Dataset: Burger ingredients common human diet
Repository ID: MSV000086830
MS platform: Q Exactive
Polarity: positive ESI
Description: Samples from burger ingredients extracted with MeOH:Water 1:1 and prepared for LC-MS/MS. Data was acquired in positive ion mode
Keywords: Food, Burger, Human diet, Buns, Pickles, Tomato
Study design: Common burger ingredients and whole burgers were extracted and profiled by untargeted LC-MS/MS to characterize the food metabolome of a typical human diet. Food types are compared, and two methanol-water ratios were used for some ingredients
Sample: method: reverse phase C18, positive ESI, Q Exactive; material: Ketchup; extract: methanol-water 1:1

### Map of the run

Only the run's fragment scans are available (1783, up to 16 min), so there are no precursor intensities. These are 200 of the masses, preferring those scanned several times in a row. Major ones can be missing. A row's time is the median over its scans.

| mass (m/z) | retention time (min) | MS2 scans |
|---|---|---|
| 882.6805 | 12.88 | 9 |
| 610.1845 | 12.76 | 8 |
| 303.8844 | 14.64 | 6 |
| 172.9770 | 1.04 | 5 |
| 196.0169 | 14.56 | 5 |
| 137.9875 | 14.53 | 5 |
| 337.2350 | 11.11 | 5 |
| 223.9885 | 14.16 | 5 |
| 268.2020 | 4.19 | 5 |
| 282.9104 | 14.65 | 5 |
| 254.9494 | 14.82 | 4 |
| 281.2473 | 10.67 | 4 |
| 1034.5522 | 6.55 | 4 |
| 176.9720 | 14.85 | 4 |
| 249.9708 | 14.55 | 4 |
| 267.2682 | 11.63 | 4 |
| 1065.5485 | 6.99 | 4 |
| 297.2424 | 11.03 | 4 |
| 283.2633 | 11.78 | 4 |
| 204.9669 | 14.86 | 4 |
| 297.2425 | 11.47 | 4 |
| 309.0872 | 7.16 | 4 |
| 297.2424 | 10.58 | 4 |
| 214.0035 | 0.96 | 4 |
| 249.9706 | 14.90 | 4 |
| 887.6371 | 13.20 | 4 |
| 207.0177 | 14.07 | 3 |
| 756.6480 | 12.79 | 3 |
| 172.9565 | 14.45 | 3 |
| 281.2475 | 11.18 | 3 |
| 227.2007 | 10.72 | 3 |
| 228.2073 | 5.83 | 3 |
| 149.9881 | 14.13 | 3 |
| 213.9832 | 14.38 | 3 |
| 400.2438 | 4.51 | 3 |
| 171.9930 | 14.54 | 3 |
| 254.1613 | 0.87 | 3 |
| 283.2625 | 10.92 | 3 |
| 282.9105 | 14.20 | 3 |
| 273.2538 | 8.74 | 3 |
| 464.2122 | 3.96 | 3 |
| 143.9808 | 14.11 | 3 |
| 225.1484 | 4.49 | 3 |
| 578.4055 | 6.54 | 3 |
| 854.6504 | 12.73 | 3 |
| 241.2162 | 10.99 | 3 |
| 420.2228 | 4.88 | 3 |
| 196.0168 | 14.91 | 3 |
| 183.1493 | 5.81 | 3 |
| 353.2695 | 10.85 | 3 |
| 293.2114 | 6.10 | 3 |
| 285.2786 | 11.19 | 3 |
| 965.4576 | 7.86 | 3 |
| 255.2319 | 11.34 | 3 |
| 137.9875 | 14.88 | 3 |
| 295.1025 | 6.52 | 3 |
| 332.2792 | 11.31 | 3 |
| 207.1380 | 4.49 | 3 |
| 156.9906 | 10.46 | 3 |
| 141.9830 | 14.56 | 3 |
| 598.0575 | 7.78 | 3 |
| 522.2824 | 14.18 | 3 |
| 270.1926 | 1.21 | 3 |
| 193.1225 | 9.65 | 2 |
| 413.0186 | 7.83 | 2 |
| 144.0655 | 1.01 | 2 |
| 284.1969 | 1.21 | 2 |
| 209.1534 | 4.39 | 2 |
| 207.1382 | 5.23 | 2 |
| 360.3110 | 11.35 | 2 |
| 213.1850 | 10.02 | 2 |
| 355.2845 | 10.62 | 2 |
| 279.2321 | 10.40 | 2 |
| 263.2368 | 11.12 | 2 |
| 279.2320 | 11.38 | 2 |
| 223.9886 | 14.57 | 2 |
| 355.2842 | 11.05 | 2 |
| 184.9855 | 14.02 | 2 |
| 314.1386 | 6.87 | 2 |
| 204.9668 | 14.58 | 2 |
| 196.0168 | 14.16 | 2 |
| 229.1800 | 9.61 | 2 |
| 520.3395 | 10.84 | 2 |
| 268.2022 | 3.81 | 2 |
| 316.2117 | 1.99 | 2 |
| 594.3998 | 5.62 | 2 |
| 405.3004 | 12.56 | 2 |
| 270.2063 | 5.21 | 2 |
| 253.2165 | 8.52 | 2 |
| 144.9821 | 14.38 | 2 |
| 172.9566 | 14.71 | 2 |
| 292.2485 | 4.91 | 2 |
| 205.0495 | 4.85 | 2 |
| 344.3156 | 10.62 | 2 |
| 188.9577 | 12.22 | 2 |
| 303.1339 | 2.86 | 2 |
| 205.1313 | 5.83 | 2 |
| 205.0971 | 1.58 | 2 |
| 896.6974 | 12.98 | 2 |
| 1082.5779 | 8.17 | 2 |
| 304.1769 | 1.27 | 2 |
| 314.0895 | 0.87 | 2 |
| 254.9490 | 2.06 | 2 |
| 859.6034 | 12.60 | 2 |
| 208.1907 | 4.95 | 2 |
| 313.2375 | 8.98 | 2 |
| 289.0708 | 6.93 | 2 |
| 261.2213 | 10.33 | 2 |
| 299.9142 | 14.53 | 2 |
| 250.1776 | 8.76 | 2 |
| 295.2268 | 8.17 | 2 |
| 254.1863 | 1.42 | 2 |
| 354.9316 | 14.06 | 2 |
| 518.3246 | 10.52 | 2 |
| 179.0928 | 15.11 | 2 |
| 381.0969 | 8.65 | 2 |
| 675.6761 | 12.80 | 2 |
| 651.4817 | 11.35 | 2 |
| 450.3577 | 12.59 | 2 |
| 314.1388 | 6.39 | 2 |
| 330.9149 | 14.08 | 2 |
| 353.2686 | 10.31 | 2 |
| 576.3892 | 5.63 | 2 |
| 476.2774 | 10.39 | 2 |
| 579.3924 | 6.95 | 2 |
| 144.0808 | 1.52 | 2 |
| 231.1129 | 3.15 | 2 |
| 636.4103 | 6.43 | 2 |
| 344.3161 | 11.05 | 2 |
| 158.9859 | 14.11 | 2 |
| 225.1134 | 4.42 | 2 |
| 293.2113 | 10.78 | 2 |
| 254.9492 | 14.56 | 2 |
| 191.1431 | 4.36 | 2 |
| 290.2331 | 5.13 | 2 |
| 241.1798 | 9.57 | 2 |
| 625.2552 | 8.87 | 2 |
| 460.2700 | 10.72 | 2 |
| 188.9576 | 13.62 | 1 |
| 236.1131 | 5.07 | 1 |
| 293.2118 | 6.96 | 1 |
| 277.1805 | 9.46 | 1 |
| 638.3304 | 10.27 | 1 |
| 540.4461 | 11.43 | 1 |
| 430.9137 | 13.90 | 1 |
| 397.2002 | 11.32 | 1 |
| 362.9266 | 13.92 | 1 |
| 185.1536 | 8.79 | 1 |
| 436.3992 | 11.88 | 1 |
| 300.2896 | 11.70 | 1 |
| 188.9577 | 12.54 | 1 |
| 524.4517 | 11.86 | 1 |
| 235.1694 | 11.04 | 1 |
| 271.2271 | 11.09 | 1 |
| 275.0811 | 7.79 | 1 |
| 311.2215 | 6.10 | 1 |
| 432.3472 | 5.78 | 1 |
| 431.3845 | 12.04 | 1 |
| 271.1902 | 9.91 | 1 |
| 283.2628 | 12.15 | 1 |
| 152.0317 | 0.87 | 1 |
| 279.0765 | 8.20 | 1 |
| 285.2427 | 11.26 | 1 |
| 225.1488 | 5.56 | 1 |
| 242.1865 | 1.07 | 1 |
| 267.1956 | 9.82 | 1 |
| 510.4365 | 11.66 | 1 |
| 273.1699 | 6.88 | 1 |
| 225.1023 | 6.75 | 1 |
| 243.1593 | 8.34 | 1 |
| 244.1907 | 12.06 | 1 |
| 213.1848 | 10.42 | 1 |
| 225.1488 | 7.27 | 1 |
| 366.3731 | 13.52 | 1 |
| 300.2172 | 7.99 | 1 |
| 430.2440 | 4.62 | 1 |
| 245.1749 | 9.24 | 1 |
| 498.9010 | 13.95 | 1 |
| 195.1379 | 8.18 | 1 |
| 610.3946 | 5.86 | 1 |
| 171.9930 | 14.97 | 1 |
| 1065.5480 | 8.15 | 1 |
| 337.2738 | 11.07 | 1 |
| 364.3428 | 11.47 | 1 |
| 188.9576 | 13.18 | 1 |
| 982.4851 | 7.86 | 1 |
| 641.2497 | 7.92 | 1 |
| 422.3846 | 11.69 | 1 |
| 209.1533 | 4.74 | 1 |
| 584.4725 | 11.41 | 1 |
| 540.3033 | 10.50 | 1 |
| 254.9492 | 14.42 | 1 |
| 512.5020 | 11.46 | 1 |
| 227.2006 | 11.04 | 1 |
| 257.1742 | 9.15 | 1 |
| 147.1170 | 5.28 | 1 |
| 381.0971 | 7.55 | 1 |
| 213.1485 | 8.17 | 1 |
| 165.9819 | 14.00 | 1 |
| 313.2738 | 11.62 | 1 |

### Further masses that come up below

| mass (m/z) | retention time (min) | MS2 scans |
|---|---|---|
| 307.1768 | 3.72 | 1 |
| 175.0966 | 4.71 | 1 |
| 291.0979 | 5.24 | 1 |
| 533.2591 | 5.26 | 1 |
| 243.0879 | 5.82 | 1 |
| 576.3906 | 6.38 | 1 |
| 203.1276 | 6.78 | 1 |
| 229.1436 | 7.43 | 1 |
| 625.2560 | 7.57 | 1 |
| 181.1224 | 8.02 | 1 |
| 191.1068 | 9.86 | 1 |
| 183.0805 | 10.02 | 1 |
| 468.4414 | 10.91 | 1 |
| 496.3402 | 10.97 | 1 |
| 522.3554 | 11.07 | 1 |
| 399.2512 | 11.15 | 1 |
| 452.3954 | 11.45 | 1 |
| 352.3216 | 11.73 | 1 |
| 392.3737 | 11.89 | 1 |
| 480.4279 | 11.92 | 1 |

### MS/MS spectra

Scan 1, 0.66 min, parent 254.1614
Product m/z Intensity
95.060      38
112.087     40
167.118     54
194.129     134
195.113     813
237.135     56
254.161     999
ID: Tentatively Verpacamide A, NC(N)=NCCCC1NC(=O)C2CCCN2C1=O or a related isomer (C11H19N5O2, [M+H]+). Class: Carboxylic acids and derivatives.
Peaks: 254.161 C11H20N5O2+ (precursor); 237.135 C11H17N4O2+ loss of NH3; 195.113 C10H15N2O2+ loss of CH5N3; 194.129 C10H16N3O+ loss of CH4N2O; 167.118 C9H15N2O+ loss of C2H5N3O; 112.087 C5H10N3+ loss of C6H10N2O2; 95.060 C5H7N2+ loss of C6H13N3O2

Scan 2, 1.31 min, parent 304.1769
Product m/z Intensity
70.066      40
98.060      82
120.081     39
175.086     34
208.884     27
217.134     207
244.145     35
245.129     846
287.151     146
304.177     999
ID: Tentatively N=C(N)NCCCC1NC(=O)C(Cc2ccccc2)NC1=O or a related isomer (C15H21N5O2, [M+H]+). Class: Carboxylic acids and derivatives.
Peaks: 304.177 C15H22N5O2+ (precursor); 287.151 C15H19N4O2+ loss of NH3; 245.129 C14H17N2O2+ loss of CH5N3; 244.145 C14H18N3O+ loss of CH4N2O; 217.134 C13H17N2O+ loss of C2H5N3O; 175.086 C10H11N2O+ loss of C5H11N3O; 120.081 C8H10N+ loss of C7H12N4O2; 98.060 C5H8NO+; 70.066 C4H8N+

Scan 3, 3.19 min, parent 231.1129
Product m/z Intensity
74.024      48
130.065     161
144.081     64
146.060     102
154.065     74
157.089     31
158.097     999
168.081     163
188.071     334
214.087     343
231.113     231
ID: Level 2: Tetrahydroharman-3-carboxylic acid | C13H14N2O2 | [M+H]+ | CC1NC(C(=O)O)Cc2c1[nH]c1ccccc21.
Peaks: 231.113 C13H15N2O2+ (precursor); 214.087 C13H12NO2+ loss of NH3; 188.071 C11H10NO2+ loss of C2H5N; 168.081 C12H10N+ loss of CH5NO2; 158.097 C11H12N+ loss of C2H3NO2; 154.065 C11H8N+ loss of C2H7NO2; 146.060 C9H8NO+ loss of C4H7NO; 144.081 C10H10N+ loss of C3H5NO2; 130.065 C9H8N+ indolylmethyl (quinolinium); 74.024 C2H4NO2+ loss of C11H11N

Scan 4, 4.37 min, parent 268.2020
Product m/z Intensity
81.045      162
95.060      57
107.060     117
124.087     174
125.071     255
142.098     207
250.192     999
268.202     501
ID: Tentatively CCCCCCCC(=O)NC(CO)Cc1cnc[nH]1 (C14H25N3O2, [M+H]+). Class: Fatty Acyls.
Possible structures for C14H25N3O2 [M+H]+ (probability): CCCCCCCC(=O)NC(CO)Cc1cnc[nH]1: 0.63; other: 0.37
Peaks: 268.202 C14H26N3O2+ (precursor); 250.192 C14H24N3O+ loss of H2O; 142.098 C6H12N3O+ loss of C8H14O; 125.071 C6H9N2O+ loss of C8H17NO; 124.087 C6H10N3+ loss of C8H16O2; 107.060 C6H7N2+ loss of C8H19NO2; 95.060 C5H7N2+ loss of C9H19NO2; 81.045 C4H5N2+ loss of C10H21NO2

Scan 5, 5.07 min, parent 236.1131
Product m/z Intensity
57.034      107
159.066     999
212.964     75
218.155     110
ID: Tentatively triacetin, CC(=O)OCC(COC(C)=O)OC(C)=O (C9H14O6, [M+NH4]+).
Possible structures for C9H14O6 [M+NH4]+ (probability): triacetin, CC(=O)OCC(COC(C)=O)OC(C)=O: 0.55; other: 0.45
Peaks: 159.066 C7H11O4+ loss of C2H7NO2; 57.034 C3H5O+ loss of C6H13NO5

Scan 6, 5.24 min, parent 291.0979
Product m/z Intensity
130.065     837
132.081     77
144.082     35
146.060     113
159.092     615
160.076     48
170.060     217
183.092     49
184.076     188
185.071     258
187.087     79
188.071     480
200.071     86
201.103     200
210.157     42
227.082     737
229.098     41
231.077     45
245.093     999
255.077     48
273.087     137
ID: Tentatively Malonyltryptophan, O=C(O)CC(=O)NC(Cc1c[nH]c2ccccc12)C(=O)O (C14H14N2O5, [M+H]+).
Possible structures for C14H14N2O5 [M+H]+ (probability): Malonyltryptophan, O=C(O)CC(=O)NC(Cc1c[nH]c2ccccc12)C(=O)O: 0.68; other: 0.32
Peaks: 273.087 C14H13N2O4+ loss of H2O; 255.077 C14H11N2O3+ loss of 2 H2O; 245.093 C13H13N2O3+ loss of CH2O2; 231.077 C12H11N2O3+ loss of C2H4O2; 229.098 C13H13N2O2+ loss of CH2O3; 227.082 C13H11N2O2+ loss of CH2O2 + H2O; 201.103 C12H13N2O+ loss of C2H2O4; 200.071 C12H10NO2+ loss of C2H5NO3; 188.071 C11H10NO2+ loss of C3H5NO3; 187.087 C11H11N2O+ loss of C3H4O4; 185.071 C11H9N2O+ loss of C3H6O4; 184.076 C12H10NO+ loss of C2H5NO4; 183.092 C12H11N2+ loss of C2H4O5; 170.060 C11H8NO+ loss of C3H7NO4; 160.076 C10H10NO+ loss of C4H5NO4; 159.092 C10H11N2+ loss of C4H4O5; 146.060 C9H8NO+ loss of C5H7NO4; 132.081 C9H10N+ loss of C5H5NO5; 130.065 C9H8N+ loss of C5H7NO5

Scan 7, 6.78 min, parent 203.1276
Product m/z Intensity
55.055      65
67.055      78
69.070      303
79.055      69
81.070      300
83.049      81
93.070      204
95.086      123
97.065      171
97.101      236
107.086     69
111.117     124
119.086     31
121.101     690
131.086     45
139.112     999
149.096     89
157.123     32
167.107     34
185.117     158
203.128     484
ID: Putatively Sebacic acid (C10H18O4, [M+H]+): O=C(O)CCCCCCCCC(=O)O In shorthand, FA 10:1;O2. Compound class: Lipids and lipid-like molecules / Fatty Acyls.
Peaks: 203.128 C10H19O4+ (precursor); 149.096 C10H13O+ loss of 3 H2O; 139.112 C9H15O+ loss of CH2O2 + H2O; 131.086 C10H11+; 121.101 C9H13+; 111.117 C8H15+ loss of C2H4O4; 107.086 C8H11+; 97.101 C7H13+ loss of C3H6O4; 97.065 C6H9O+ loss of C4H10O3; 95.086 C7H11+ loss of C3H8O4; 93.070 C7H9+; 83.049 C5H7O+ loss of C5H12O3; 81.070 C6H9+ loss of C4H10O4; 79.055 C6H7+; 69.070 C5H9+ loss of C5H10O4; 67.055 C5H7+ loss of C5H12O4; 55.055 C4H7+ loss of C6H12O4

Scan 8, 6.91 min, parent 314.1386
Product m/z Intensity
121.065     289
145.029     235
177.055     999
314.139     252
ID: Putatively feruloyltyramine (C18H19NO4, [M+H]+): COc1cc(C=CC(=O)NCCc2ccc(O)cc2)ccc1O. Compound class: Phenols.
Peaks: 314.139 C18H20NO4+ (precursor); 177.055 C10H9O3+ feruloyl acylium; 145.029 C9H5O2+ loss of C9H15NO2; 121.065 C8H9O+ loss of C10H11NO3

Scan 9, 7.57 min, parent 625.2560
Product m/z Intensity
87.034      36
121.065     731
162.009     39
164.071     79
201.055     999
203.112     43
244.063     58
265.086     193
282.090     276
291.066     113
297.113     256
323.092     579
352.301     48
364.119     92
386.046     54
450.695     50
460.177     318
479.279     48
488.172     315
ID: Tentatively Cannabisin D, COc1cc(C2c3cc(O)c(OC)cc3C=C(C(=O)NCCc3ccc(O)cc3)C2C(=O)NCCc2ccc(O)cc2)ccc1O or a related isomer (C36H36N2O8, [M+H]+).
Possible structures for C36H36N2O8 [M+H]+ (probability): Cannabisin D, COc1cc(C2c3cc(O)c(OC)cc3C=C(C(=O)NCCc3ccc(O)cc3)C2C(=O)NCCc2ccc(O)cc2)ccc1O: 0.32; COc1cc(C2c3cc(O)c(OC)cc3C(=CC(=O)NCCc3ccc(O)cc3)C2C(=O)NCCc2ccc(O)cc2)ccc1O: 0.08; Grossamide or its isomer, COc1cc(C2Oc3c(OC)cc(C=CC(=O)NCCc4ccc(O)cc4)cc3C2C(=O)NCCc2ccc(O)cc2)ccc1O: 0.06; Heliotropamide, COc1cc(C=C2C(=O)N(CCc3ccc(O)cc3)C(c3ccc(O)c(OC)c3)C2C(=O)NCCc2ccc(O)cc2)ccc1O: 0.03; COc1cc(C=C(C(=O)NCCc2ccc(O)cc2)C(=Cc2ccc(O)c(OC)c2)C(=O)NCCc2ccc(O)cc2)ccc1O: 0.03; other: 0.48
Peaks: 488.172 C28H26NO7+ loss of C8H11NO; 460.177 C27H26NO6+ loss of C9H11NO2; 364.119 C21H18NO5+; 323.092 C19H15O5+; 297.113 C18H17O4+; 291.066 C18H11O4+; 282.090 C17H14O4+•; 265.086 C17H13O3+; 201.055 C12H9O3+; 164.071 C9H10NO2+; 121.065 C8H9O+

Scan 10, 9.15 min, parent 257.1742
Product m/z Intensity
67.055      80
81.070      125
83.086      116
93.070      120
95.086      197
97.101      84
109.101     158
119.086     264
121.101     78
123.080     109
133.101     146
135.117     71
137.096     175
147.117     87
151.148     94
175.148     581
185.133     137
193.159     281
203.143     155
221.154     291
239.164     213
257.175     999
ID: A weak lead: FA 14:2;O2, C14H24O4, [M+H]+.
Peaks: 257.175 C14H25O4+ (precursor); 239.164 C14H23O3+ loss of H2O; 221.154 C14H21O2+ loss of 2 H2O; 203.143 C14H19O+ loss of 3 H2O; 193.159 C13H21O+ loss of CH2O2 + H2O; 185.133 C14H17+; 175.148 C13H19+; 151.148 C11H19+ loss of C3H6O4; 147.117 C11H15+; 137.096 C9H13O+ loss of C5H12O3; 135.117 C10H15+ loss of C4H10O4; 133.101 C10H13+; 123.080 C8H11O+ loss of C6H14O3; 121.101 C9H13+ loss of C5H12O4; 119.086 C9H11+; 109.101 C8H13+ loss of C6H12O4; 97.101 C7H13+ loss of C7H12O4; 95.086 C7H11+ loss of C7H14O4; 93.070 C7H9+ loss of C7H16O4; 83.086 C6H11+ loss of C8H14O4; 81.070 C6H9+ loss of C8H16O4; 67.055 C5H7+ loss of C9H18O4

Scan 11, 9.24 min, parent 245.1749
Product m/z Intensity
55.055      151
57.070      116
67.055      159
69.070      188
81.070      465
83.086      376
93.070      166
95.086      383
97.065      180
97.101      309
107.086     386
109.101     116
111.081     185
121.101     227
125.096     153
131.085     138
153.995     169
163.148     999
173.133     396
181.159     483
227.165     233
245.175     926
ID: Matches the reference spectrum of Brassylic acid. Formula C13H24O4, ion [M+H]+, structure C(CCCCCCCCCCC(=O)O)C(=O)O. Chain isomers are possible. Class: Lipids and lipid-like molecules > Fatty Acyls.
Peaks: 245.175 C13H25O4+ (precursor); 227.165 C13H23O3+ loss of H2O; 181.159 C12H21O+ loss of CH2O2 + H2O; 173.133 C13H17+; 163.148 C12H19+; 131.085 C10H11+; 125.096 C8H13O+ loss of C5H12O3; 121.101 C9H13+; 111.081 C7H11O+ loss of C6H14O3; 109.101 C8H13+ loss of C5H12O4; 107.086 C8H11+; 97.101 C7H13+ loss of C6H12O4; 97.065 C6H9O+ loss of C7H16O3; 95.086 C7H11+ loss of C6H14O4; 93.070 C7H9+; 83.086 C6H11+ loss of C7H14O4; 81.070 C6H9+ loss of C7H16O4; 69.070 C5H9+ loss of C8H16O4; 67.055 C5H7+ loss of C8H18O4; 57.070 C4H9+ loss of C9H16O4; 55.055 C4H7+ loss of C9H18O4

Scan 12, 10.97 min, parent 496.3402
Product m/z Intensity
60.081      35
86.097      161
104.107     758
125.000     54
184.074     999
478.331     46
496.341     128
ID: [M+H]+ of LPC 16:0, C24H50NO7P (rule-based lipid annotation).
Peaks: 496.341 C24H51NO7P+ (precursor); 478.331 C24H49NO6P+ loss of H2O; 184.074 C5H15NO4P+; 125.000 C2H6O4P+; 104.107 C5H14NO+; 86.097 C5H12N+

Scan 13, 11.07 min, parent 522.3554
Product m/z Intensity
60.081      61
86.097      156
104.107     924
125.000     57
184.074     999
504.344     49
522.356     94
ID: LPC 18:1, C26H52NO7P, [M+H]+; lysophosphatidylcholine by its class-specific fragments. The chain is known only by its carbons and double bonds.
Peaks: 522.356 C26H53NO7P+ (precursor); 504.344 C26H51NO6P+ loss of H2O; 184.074 C5H15NO4P+; 125.000 C2H6O4P+; 104.107 C5H14NO+; 86.097 C5H12N+; 60.081 C3H10N+

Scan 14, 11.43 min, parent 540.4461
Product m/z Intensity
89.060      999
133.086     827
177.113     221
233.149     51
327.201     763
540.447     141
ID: Tentatively CCCCCCCCCCCCCCOCCOCCOCCOCCOCCOCCOCCO or a related isomer (C28H58O8, [M+NH4]+).
Peaks: 540.447 C28H62NO8+ (precursor); 327.201 C14H31O8+

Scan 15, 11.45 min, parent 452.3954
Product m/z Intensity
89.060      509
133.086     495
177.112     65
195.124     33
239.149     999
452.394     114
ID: [M+NH4]+ of C24H50O6; probably CCCCCCCCCCCCCCOCCOCCOCCOCCOCCO or a near isomer. Class: Organooxygen compounds.
Peaks: 452.394 C24H54NO6+ (precursor); 239.149 C10H23O6+

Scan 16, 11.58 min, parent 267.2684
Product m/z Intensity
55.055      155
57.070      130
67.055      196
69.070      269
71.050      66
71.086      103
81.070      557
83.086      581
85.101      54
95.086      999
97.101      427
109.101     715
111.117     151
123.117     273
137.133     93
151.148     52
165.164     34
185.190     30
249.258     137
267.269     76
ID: A weak lead: FOH 18:2, C18H34O, [M+H]+.
Peaks: 267.269 C18H35O+ (precursor); 249.258 C18H33+ loss of H2O; 151.148 C11H19+ loss of C7H16O; 137.133 C10H17+ loss of C8H18O; 123.117 C9H15+ loss of C9H20O; 111.117 C8H15+ loss of C10H20O; 109.101 C8H13+ loss of C10H22O; 97.101 C7H13+ loss of C11H22O; 95.086 C7H11+ loss of C11H24O; 85.101 C6H13+ loss of C12H22O; 83.086 C6H11+ loss of C12H24O; 81.070 C6H9+ loss of C12H26O; 71.086 C5H11+ loss of C13H24O; 71.050 C4H7O+ loss of C14H28; 69.070 C5H9+ loss of C13H26O; 67.055 C5H7+; 57.070 C4H9+; 55.055 C4H7+

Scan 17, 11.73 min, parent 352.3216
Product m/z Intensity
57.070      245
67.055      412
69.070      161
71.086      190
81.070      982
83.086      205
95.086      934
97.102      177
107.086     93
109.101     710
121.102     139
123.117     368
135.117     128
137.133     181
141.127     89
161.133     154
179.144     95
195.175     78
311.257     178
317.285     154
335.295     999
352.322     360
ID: A weak lead: FA 22:3, C22H38O2, [M+NH4]+.
Peaks: 352.322 C22H42NO2+ (precursor); 335.295 C22H39O2+ loss of NH3; 317.285 C22H37O+ loss of H2O + NH3; 195.175 C13H23O+ loss of C9H19NO; 179.144 C12H19O+ loss of C10H23NO; 161.133 C12H17+; 141.127 C9H17O+; 137.133 C10H17+; 135.117 C10H15+; 123.117 C9H15+; 121.102 C9H13+; 109.101 C8H13+; 107.086 C8H11+; 97.102 C7H13+; 95.086 C7H11+; 83.086 C6H11+; 81.070 C6H9+; 71.086 C5H11+; 69.070 C5H9+; 67.055 C5H7+; 57.070 C4H9+

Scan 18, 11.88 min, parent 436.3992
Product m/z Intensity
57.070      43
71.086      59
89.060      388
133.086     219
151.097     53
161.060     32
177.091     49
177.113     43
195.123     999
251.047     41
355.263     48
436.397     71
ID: Tentatively 2-[2-[2-(2-hexadecoxyethoxy)ethoxy]ethoxy]ethanol, CCCCCCCCCCCCCCCCOCCOCCOCCOCCO or a related isomer (C24H50O5, [M+NH4]+). Class: Organooxygen compounds.
Peaks: 436.397 C24H54NO5+ (precursor); 195.123 C8H19O5+; 151.097 C6H15O4+; 71.086 C5H11+; 57.070 C4H9+

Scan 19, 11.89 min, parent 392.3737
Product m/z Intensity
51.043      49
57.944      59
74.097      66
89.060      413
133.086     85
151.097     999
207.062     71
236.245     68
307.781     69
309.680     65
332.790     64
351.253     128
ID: Tentatively 2-[2-(2-hexadecoxyethoxy)ethoxy]ethanol, CCCCCCCCCCCCCCCCOCCOCCOCCO or a related isomer (C22H46O4, [M+NH4]+). This scan alone may not settle the call.
Peaks: 151.097 C6H15O4+

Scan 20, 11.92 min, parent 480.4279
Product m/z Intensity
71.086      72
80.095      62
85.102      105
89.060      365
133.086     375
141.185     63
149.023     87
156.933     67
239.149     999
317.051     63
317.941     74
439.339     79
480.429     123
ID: Tentatively 2-[2-[2-[2-(2-hexadecoxyethoxy)ethoxy]ethoxy]ethoxy]ethanol, CCCCCCCCCCCCCCCCOCCOCCOCCOCCOCCO or a related isomer (C26H54O6, [M+NH4]+). Class: Organooxygen compounds.
Peaks: 480.429 C26H58NO6+ (precursor); 239.149 C10H23O6+; 85.102 C6H13+; 71.086 C5H11+

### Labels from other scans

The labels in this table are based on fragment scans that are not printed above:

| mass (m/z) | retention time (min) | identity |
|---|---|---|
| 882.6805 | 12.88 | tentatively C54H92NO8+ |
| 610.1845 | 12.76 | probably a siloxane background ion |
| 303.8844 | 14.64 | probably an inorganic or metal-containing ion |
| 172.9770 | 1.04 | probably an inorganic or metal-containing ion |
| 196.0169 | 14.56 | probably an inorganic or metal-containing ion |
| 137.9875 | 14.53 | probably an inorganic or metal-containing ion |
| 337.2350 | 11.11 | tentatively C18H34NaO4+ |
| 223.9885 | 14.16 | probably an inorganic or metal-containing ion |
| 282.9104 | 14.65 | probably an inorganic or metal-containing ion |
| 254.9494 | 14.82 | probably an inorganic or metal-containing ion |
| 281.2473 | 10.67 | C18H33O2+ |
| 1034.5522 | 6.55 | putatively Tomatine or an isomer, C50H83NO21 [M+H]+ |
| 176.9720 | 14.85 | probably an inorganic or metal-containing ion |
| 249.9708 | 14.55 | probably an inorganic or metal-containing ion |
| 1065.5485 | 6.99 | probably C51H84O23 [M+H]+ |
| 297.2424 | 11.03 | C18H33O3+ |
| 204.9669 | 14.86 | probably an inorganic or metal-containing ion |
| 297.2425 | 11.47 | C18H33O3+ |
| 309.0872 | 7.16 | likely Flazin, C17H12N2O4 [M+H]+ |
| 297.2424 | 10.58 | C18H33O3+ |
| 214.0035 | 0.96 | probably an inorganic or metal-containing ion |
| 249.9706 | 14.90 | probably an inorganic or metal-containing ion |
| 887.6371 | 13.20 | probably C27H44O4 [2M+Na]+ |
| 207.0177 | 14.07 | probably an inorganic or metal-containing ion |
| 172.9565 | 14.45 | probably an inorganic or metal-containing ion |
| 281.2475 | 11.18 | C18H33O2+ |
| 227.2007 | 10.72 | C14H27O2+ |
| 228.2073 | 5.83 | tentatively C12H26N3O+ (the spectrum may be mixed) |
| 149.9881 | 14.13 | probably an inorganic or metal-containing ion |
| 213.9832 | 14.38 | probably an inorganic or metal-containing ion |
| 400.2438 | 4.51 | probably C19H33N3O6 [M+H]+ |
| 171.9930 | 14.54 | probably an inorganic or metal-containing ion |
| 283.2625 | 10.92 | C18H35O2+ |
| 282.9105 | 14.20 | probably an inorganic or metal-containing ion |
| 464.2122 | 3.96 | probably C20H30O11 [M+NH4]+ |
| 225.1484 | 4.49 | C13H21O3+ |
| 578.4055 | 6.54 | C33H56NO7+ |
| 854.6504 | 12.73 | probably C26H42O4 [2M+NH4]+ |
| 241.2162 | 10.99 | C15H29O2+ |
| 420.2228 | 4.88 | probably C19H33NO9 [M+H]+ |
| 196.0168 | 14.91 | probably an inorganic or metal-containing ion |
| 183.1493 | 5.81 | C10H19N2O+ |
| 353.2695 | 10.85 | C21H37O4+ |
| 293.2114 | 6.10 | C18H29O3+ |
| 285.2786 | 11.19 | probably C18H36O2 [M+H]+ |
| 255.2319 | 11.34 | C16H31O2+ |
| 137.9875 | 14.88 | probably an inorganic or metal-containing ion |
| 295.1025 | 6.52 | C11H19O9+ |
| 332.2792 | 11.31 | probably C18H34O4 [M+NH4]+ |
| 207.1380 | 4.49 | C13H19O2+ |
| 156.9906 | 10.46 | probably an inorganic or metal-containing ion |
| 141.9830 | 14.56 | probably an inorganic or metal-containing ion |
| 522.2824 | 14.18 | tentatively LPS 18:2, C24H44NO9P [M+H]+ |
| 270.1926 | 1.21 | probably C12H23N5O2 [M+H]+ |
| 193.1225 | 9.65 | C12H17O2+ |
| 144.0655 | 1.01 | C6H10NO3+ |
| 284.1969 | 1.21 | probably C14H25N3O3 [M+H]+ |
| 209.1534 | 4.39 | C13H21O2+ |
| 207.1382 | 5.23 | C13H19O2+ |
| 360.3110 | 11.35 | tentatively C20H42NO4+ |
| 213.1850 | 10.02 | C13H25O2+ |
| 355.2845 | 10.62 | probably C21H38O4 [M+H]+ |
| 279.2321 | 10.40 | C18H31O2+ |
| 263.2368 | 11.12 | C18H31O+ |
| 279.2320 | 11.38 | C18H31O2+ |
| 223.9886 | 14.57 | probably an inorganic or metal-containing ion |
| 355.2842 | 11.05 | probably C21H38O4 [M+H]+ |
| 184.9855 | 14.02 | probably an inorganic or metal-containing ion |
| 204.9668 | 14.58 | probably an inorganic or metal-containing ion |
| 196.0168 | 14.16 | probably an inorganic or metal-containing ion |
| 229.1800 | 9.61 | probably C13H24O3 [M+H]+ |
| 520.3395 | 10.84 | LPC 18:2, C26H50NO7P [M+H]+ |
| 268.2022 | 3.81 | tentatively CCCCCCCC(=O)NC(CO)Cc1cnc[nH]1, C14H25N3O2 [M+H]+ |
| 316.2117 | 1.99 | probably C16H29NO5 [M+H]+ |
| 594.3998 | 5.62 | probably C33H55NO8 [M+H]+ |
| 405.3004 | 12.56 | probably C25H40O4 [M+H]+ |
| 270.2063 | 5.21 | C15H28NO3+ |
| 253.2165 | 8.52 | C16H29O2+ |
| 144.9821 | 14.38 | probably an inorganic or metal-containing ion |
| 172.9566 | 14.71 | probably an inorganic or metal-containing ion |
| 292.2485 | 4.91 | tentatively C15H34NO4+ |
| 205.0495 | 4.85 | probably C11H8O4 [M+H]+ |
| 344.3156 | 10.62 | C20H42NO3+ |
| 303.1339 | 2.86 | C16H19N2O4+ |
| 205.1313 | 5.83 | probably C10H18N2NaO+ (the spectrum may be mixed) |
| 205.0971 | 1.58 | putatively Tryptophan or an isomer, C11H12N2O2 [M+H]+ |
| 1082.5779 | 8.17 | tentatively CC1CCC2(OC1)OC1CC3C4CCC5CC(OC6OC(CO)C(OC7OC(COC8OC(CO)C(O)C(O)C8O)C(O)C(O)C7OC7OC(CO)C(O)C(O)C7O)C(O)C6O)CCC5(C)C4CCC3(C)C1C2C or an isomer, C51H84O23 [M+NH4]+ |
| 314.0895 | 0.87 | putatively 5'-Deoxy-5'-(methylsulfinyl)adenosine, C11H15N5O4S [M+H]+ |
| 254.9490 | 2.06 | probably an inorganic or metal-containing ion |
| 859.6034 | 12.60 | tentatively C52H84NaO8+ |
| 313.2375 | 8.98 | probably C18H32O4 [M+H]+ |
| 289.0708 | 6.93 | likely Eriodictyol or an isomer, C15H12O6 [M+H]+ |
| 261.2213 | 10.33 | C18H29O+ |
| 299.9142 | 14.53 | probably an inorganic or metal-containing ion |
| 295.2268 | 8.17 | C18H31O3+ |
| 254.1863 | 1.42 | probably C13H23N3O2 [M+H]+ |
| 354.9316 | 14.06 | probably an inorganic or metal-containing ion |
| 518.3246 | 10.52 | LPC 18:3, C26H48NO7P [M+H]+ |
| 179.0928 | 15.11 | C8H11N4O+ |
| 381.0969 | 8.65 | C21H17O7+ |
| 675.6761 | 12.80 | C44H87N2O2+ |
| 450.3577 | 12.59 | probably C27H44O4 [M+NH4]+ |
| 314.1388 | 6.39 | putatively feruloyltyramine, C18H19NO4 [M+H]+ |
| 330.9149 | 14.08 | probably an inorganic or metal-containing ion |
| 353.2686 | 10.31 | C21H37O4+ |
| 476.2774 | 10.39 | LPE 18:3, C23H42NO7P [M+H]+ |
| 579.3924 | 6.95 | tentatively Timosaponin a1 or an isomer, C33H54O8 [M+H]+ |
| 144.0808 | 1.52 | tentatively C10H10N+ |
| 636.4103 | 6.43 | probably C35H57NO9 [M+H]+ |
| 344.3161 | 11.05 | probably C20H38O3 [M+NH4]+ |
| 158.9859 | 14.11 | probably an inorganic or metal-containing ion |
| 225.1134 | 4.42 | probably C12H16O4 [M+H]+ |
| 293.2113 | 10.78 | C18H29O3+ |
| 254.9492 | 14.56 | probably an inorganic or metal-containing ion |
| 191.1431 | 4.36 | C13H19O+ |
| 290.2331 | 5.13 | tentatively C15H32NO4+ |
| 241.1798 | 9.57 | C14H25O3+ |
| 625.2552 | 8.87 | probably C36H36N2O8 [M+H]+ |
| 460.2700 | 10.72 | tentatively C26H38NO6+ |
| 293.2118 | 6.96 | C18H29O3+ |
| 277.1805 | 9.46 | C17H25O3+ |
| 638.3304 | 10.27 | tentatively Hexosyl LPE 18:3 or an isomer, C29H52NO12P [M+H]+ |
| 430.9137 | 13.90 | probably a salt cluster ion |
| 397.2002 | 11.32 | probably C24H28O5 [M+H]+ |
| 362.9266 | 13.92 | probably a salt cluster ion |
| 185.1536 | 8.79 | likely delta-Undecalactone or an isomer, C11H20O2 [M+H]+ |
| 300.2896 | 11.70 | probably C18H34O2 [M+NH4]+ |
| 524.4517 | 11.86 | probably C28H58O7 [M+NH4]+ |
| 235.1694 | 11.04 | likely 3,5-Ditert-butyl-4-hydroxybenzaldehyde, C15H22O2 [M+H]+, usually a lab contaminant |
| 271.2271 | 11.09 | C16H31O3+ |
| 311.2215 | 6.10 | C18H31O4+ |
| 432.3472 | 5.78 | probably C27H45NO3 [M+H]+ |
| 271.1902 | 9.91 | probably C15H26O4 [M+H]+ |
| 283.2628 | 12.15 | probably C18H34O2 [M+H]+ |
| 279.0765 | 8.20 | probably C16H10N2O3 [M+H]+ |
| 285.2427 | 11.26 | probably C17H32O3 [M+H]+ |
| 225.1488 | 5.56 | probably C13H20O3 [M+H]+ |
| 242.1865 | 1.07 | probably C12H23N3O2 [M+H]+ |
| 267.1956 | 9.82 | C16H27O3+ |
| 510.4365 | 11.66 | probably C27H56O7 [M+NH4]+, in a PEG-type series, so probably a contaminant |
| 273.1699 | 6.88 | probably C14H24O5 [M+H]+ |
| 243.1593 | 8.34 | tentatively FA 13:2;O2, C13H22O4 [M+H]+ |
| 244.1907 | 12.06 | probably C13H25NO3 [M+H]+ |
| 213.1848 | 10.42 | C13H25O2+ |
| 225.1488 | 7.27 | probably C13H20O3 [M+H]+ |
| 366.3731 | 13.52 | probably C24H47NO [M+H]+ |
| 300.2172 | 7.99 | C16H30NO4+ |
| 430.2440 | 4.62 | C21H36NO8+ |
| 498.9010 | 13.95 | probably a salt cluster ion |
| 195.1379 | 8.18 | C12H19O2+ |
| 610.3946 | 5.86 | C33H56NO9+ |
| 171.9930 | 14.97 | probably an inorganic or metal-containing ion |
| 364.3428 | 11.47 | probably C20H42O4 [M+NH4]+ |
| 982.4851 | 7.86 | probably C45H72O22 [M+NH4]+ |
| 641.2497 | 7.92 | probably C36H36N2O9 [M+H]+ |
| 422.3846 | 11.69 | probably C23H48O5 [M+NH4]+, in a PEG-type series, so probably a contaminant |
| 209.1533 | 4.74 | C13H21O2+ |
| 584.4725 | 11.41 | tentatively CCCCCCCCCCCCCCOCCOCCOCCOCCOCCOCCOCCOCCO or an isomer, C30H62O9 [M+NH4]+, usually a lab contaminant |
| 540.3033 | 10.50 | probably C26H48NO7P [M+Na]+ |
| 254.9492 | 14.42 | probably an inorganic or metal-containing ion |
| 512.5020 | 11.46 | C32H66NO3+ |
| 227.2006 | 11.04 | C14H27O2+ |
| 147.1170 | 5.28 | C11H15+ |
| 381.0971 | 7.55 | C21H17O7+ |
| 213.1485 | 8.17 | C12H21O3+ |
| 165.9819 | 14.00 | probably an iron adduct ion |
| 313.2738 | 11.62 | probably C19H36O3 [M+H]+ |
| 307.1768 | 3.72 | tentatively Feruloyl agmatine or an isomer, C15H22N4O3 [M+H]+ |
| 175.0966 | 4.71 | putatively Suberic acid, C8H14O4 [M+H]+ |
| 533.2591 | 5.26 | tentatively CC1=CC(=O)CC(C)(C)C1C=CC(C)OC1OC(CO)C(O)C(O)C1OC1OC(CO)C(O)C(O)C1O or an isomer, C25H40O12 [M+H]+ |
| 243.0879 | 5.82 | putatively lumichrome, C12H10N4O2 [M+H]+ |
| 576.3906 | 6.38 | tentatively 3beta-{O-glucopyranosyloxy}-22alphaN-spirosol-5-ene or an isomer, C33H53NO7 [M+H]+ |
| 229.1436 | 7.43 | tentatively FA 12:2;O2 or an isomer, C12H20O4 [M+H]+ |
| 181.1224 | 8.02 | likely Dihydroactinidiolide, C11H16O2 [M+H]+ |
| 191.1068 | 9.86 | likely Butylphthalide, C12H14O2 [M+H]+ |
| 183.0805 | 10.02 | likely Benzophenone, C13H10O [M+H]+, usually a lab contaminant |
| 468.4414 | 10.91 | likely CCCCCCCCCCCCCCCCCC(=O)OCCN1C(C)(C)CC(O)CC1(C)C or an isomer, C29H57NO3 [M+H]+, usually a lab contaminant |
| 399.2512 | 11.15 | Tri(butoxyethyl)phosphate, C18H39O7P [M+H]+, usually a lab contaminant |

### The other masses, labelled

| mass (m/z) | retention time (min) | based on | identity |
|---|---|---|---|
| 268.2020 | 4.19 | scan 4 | tentatively CCCCCCCC(=O)NC(CO)Cc1cnc[nH]1, C14H25N3O2 [M+H]+ |
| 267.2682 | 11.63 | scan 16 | tentatively FOH 18:2, C18H34O [M+H]+ |
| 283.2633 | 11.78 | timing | probably [M+H]+ of the molecule that gives 300.2896 (C18H34O2) |
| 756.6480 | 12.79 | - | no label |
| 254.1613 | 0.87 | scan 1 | tentatively Verpacamide A or an isomer, C11H19N5O2 [M+H]+ |
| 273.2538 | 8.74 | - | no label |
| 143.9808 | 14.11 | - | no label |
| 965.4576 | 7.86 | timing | probably [M+H]+ of the molecule that gives 982.4851 (C45H72O22) |
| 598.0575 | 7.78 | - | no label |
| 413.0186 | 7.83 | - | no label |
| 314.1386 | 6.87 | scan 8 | putatively feruloyltyramine, C18H19NO4 [M+H]+ |
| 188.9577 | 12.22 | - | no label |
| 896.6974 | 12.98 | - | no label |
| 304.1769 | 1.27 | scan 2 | tentatively N=C(N)NCCCC1NC(=O)C(Cc2ccccc2)NC1=O or an isomer, C15H21N5O2 [M+H]+ |
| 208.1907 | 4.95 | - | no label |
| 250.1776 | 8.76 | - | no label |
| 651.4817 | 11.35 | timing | probably [2M+Na]+ of the molecule that gives 332.2792 (C18H34O4) |
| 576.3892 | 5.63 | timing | probably [M+H-H2O]+ of the molecule that gives 594.3998 (C33H55NO8) |
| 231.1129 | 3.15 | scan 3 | putatively Tetrahydroharman-3-carboxylic acid, C13H14N2O2 [M+H]+ |
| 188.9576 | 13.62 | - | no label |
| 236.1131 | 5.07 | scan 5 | tentatively triacetin, C9H14O6 [M+NH4]+ |
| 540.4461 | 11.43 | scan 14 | tentatively CCCCCCCCCCCCCCOCCOCCOCCOCCOCCOCCOCCO or an isomer, C28H58O8 [M+NH4]+, usually a lab contaminant |
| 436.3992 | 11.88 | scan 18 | tentatively 2-[2-[2-(2-hexadecoxyethoxy)ethoxy]ethoxy]ethanol or an isomer, C24H50O5 [M+NH4]+, usually a lab contaminant |
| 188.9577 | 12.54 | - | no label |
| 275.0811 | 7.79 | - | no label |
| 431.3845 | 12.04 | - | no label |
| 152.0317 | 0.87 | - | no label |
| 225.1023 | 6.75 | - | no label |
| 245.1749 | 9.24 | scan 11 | putatively Brassylic acid or an isomer, C13H24O4 [M+H]+, usually a lab contaminant |
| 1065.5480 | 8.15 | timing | probably [M+H]+ of the molecule that gives 1082.5779 (C51H84O23) |
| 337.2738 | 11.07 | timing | probably [M+H-H2O]+ of the molecule that gives 355.2842 (C21H38O4) |
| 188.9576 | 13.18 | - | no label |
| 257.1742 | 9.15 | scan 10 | tentatively FA 14:2;O2, C14H24O4 [M+H]+ |
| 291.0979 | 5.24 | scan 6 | tentatively Malonyltryptophan, C14H14N2O5 [M+H]+ |
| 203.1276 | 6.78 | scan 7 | putatively Sebacic acid, C10H18O4 [M+H]+ |
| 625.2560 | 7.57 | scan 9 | tentatively Cannabisin D or an isomer, C36H36N2O8 [M+H]+ |
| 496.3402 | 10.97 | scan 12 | LPC 16:0, C24H50NO7P [M+H]+ |
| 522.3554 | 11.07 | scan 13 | LPC 18:1, C26H52NO7P [M+H]+ |
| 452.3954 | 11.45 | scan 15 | likely CCCCCCCCCCCCCCOCCOCCOCCOCCOCCO or an isomer, C24H50O6 [M+NH4]+, usually a lab contaminant |
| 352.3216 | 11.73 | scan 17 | tentatively FA 22:3, C22H38O2 [M+NH4]+ |
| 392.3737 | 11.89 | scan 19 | tentatively 2-[2-(2-hexadecoxyethoxy)ethoxy]ethanol or an isomer, C22H46O4 [M+NH4]+, usually a lab contaminant |
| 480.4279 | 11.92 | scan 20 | tentatively 2-[2-[2-[2-(2-hexadecoxyethoxy)ethoxy]ethoxy]ethoxy]ethanol or an isomer, C26H54O6 [M+NH4]+, usually a lab contaminant |

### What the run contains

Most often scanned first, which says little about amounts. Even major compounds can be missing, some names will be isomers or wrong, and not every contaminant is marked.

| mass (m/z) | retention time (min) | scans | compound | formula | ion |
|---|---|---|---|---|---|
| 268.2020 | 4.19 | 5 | tentatively CCCCCCCC(=O)NC(CO)Cc1cnc[nH]1 | C14H25N3O2 | [M+H]+ |
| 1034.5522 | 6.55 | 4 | putatively Tomatine or an isomer | C50H83NO21 | [M+H]+ |
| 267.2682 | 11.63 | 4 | tentatively FOH 18:2 | C18H34O | [M+H]+ |
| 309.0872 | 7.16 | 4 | likely Flazin | C17H12N2O4 | [M+H]+ |
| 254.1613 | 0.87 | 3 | tentatively Verpacamide A or an isomer | C11H19N5O2 | [M+H]+ |
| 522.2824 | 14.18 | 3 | tentatively LPS 18:2 | C24H44NO9P | [M+H]+ |
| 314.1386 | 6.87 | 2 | putatively feruloyltyramine | C18H19NO4 | [M+H]+ |
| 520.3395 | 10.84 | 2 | LPC 18:2 | C26H50NO7P | [M+H]+ |
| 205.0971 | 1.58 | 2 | putatively Tryptophan or an isomer | C11H12N2O2 | [M+H]+ |
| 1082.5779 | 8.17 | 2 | tentatively CC1CCC2(OC1)OC1CC3C4CCC5CC(OC6OC(CO)C(OC7OC(COC8OC(CO)C(O)C(O)C8O)C(O)C(O)C7OC7OC(CO)C(O)C(O)C7O)C(O)C6O)CCC5(C)C4CCC3(C)C1C2C or an isomer | C51H84O23 | [M+NH4]+ |
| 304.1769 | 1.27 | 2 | tentatively N=C(N)NCCCC1NC(=O)C(Cc2ccccc2)NC1=O or an isomer | C15H21N5O2 | [M+H]+ |
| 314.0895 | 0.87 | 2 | putatively 5'-Deoxy-5'-(methylsulfinyl)adenosine | C11H15N5O4S | [M+H]+ |
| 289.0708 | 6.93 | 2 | likely Eriodictyol or an isomer | C15H12O6 | [M+H]+ |
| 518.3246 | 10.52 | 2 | LPC 18:3 | C26H48NO7P | [M+H]+ |
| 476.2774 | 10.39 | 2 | LPE 18:3 | C23H42NO7P | [M+H]+ |
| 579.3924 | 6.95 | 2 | tentatively Timosaponin a1 or an isomer | C33H54O8 | [M+H]+ |
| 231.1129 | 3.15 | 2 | putatively Tetrahydroharman-3-carboxylic acid | C13H14N2O2 | [M+H]+ |
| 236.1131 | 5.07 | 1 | tentatively triacetin | C9H14O6 | [M+NH4]+ |
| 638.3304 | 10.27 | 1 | tentatively Hexosyl LPE 18:3 or an isomer | C29H52NO12P | [M+H]+ |
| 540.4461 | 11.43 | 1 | tentatively CCCCCCCCCCCCCCOCCOCCOCCOCCOCCOCCOCCO or an isomer, usually a lab contaminant | C28H58O8 | [M+NH4]+ |
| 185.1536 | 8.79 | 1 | likely delta-Undecalactone or an isomer | C11H20O2 | [M+H]+ |
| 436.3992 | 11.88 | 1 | tentatively 2-[2-[2-(2-hexadecoxyethoxy)ethoxy]ethoxy]ethanol or an isomer, usually a lab contaminant | C24H50O5 | [M+NH4]+ |
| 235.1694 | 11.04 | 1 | likely 3,5-Ditert-butyl-4-hydroxybenzaldehyde, usually a lab contaminant | C15H22O2 | [M+H]+ |
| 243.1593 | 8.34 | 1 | tentatively FA 13:2;O2 | C13H22O4 | [M+H]+ |
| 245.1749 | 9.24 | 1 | putatively Brassylic acid or an isomer, usually a lab contaminant | C13H24O4 | [M+H]+ |
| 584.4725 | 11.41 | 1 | tentatively CCCCCCCCCCCCCCOCCOCCOCCOCCOCCOCCOCCOCCO or an isomer, usually a lab contaminant | C30H62O9 | [M+NH4]+ |
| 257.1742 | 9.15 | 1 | tentatively FA 14:2;O2 | C14H24O4 | [M+H]+ |
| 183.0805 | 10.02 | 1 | likely Benzophenone, usually a lab contaminant | C13H10O | [M+H]+ |
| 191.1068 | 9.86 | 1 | likely Butylphthalide | C12H14O2 | [M+H]+ |
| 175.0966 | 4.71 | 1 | putatively Suberic acid | C8H14O4 | [M+H]+ |
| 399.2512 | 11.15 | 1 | Tri(butoxyethyl)phosphate, usually a lab contaminant | C18H39O7P | [M+H]+ |
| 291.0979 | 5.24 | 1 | tentatively Malonyltryptophan | C14H14N2O5 | [M+H]+ |
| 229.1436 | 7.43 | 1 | tentatively FA 12:2;O2 or an isomer | C12H20O4 | [M+H]+ |
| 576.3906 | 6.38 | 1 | tentatively 3beta-{O-glucopyranosyloxy}-22alphaN-spirosol-5-ene or an isomer | C33H53NO7 | [M+H]+ |
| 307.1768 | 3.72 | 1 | tentatively Feruloyl agmatine or an isomer | C15H22N4O3 | [M+H]+ |
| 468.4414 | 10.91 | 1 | likely CCCCCCCCCCCCCCCCCC(=O)OCCN1C(C)(C)CC(O)CC1(C)C or an isomer, usually a lab contaminant | C29H57NO3 | [M+H]+ |
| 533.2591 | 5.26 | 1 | tentatively CC1=CC(=O)CC(C)(C)C1C=CC(C)OC1OC(CO)C(O)C(O)C1OC1OC(CO)C(O)C(O)C1O or an isomer | C25H40O12 | [M+H]+ |
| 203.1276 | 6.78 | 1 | putatively Sebacic acid | C10H18O4 | [M+H]+ |
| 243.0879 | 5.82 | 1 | putatively lumichrome | C12H10N4O2 | [M+H]+ |
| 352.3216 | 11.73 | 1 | tentatively FA 22:3 | C22H38O2 | [M+NH4]+ |
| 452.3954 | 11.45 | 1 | likely CCCCCCCCCCCCCCOCCOCCOCCOCCOCCO or an isomer, usually a lab contaminant | C24H50O6 | [M+NH4]+ |
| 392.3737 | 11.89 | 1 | tentatively 2-[2-(2-hexadecoxyethoxy)ethoxy]ethanol or an isomer, usually a lab contaminant | C22H46O4 | [M+NH4]+ |
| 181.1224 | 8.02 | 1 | likely Dihydroactinidiolide | C11H16O2 | [M+H]+ |
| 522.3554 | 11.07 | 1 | LPC 18:1 | C26H52NO7P | [M+H]+ |
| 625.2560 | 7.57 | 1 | tentatively Cannabisin D or an isomer | C36H36N2O8 | [M+H]+ |
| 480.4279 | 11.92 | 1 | tentatively 2-[2-[2-[2-(2-hexadecoxyethoxy)ethoxy]ethoxy]ethoxy]ethanol or an isomer, usually a lab contaminant | C26H54O6 | [M+NH4]+ |
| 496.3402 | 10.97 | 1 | LPC 16:0 | C24H50NO7P | [M+H]+ |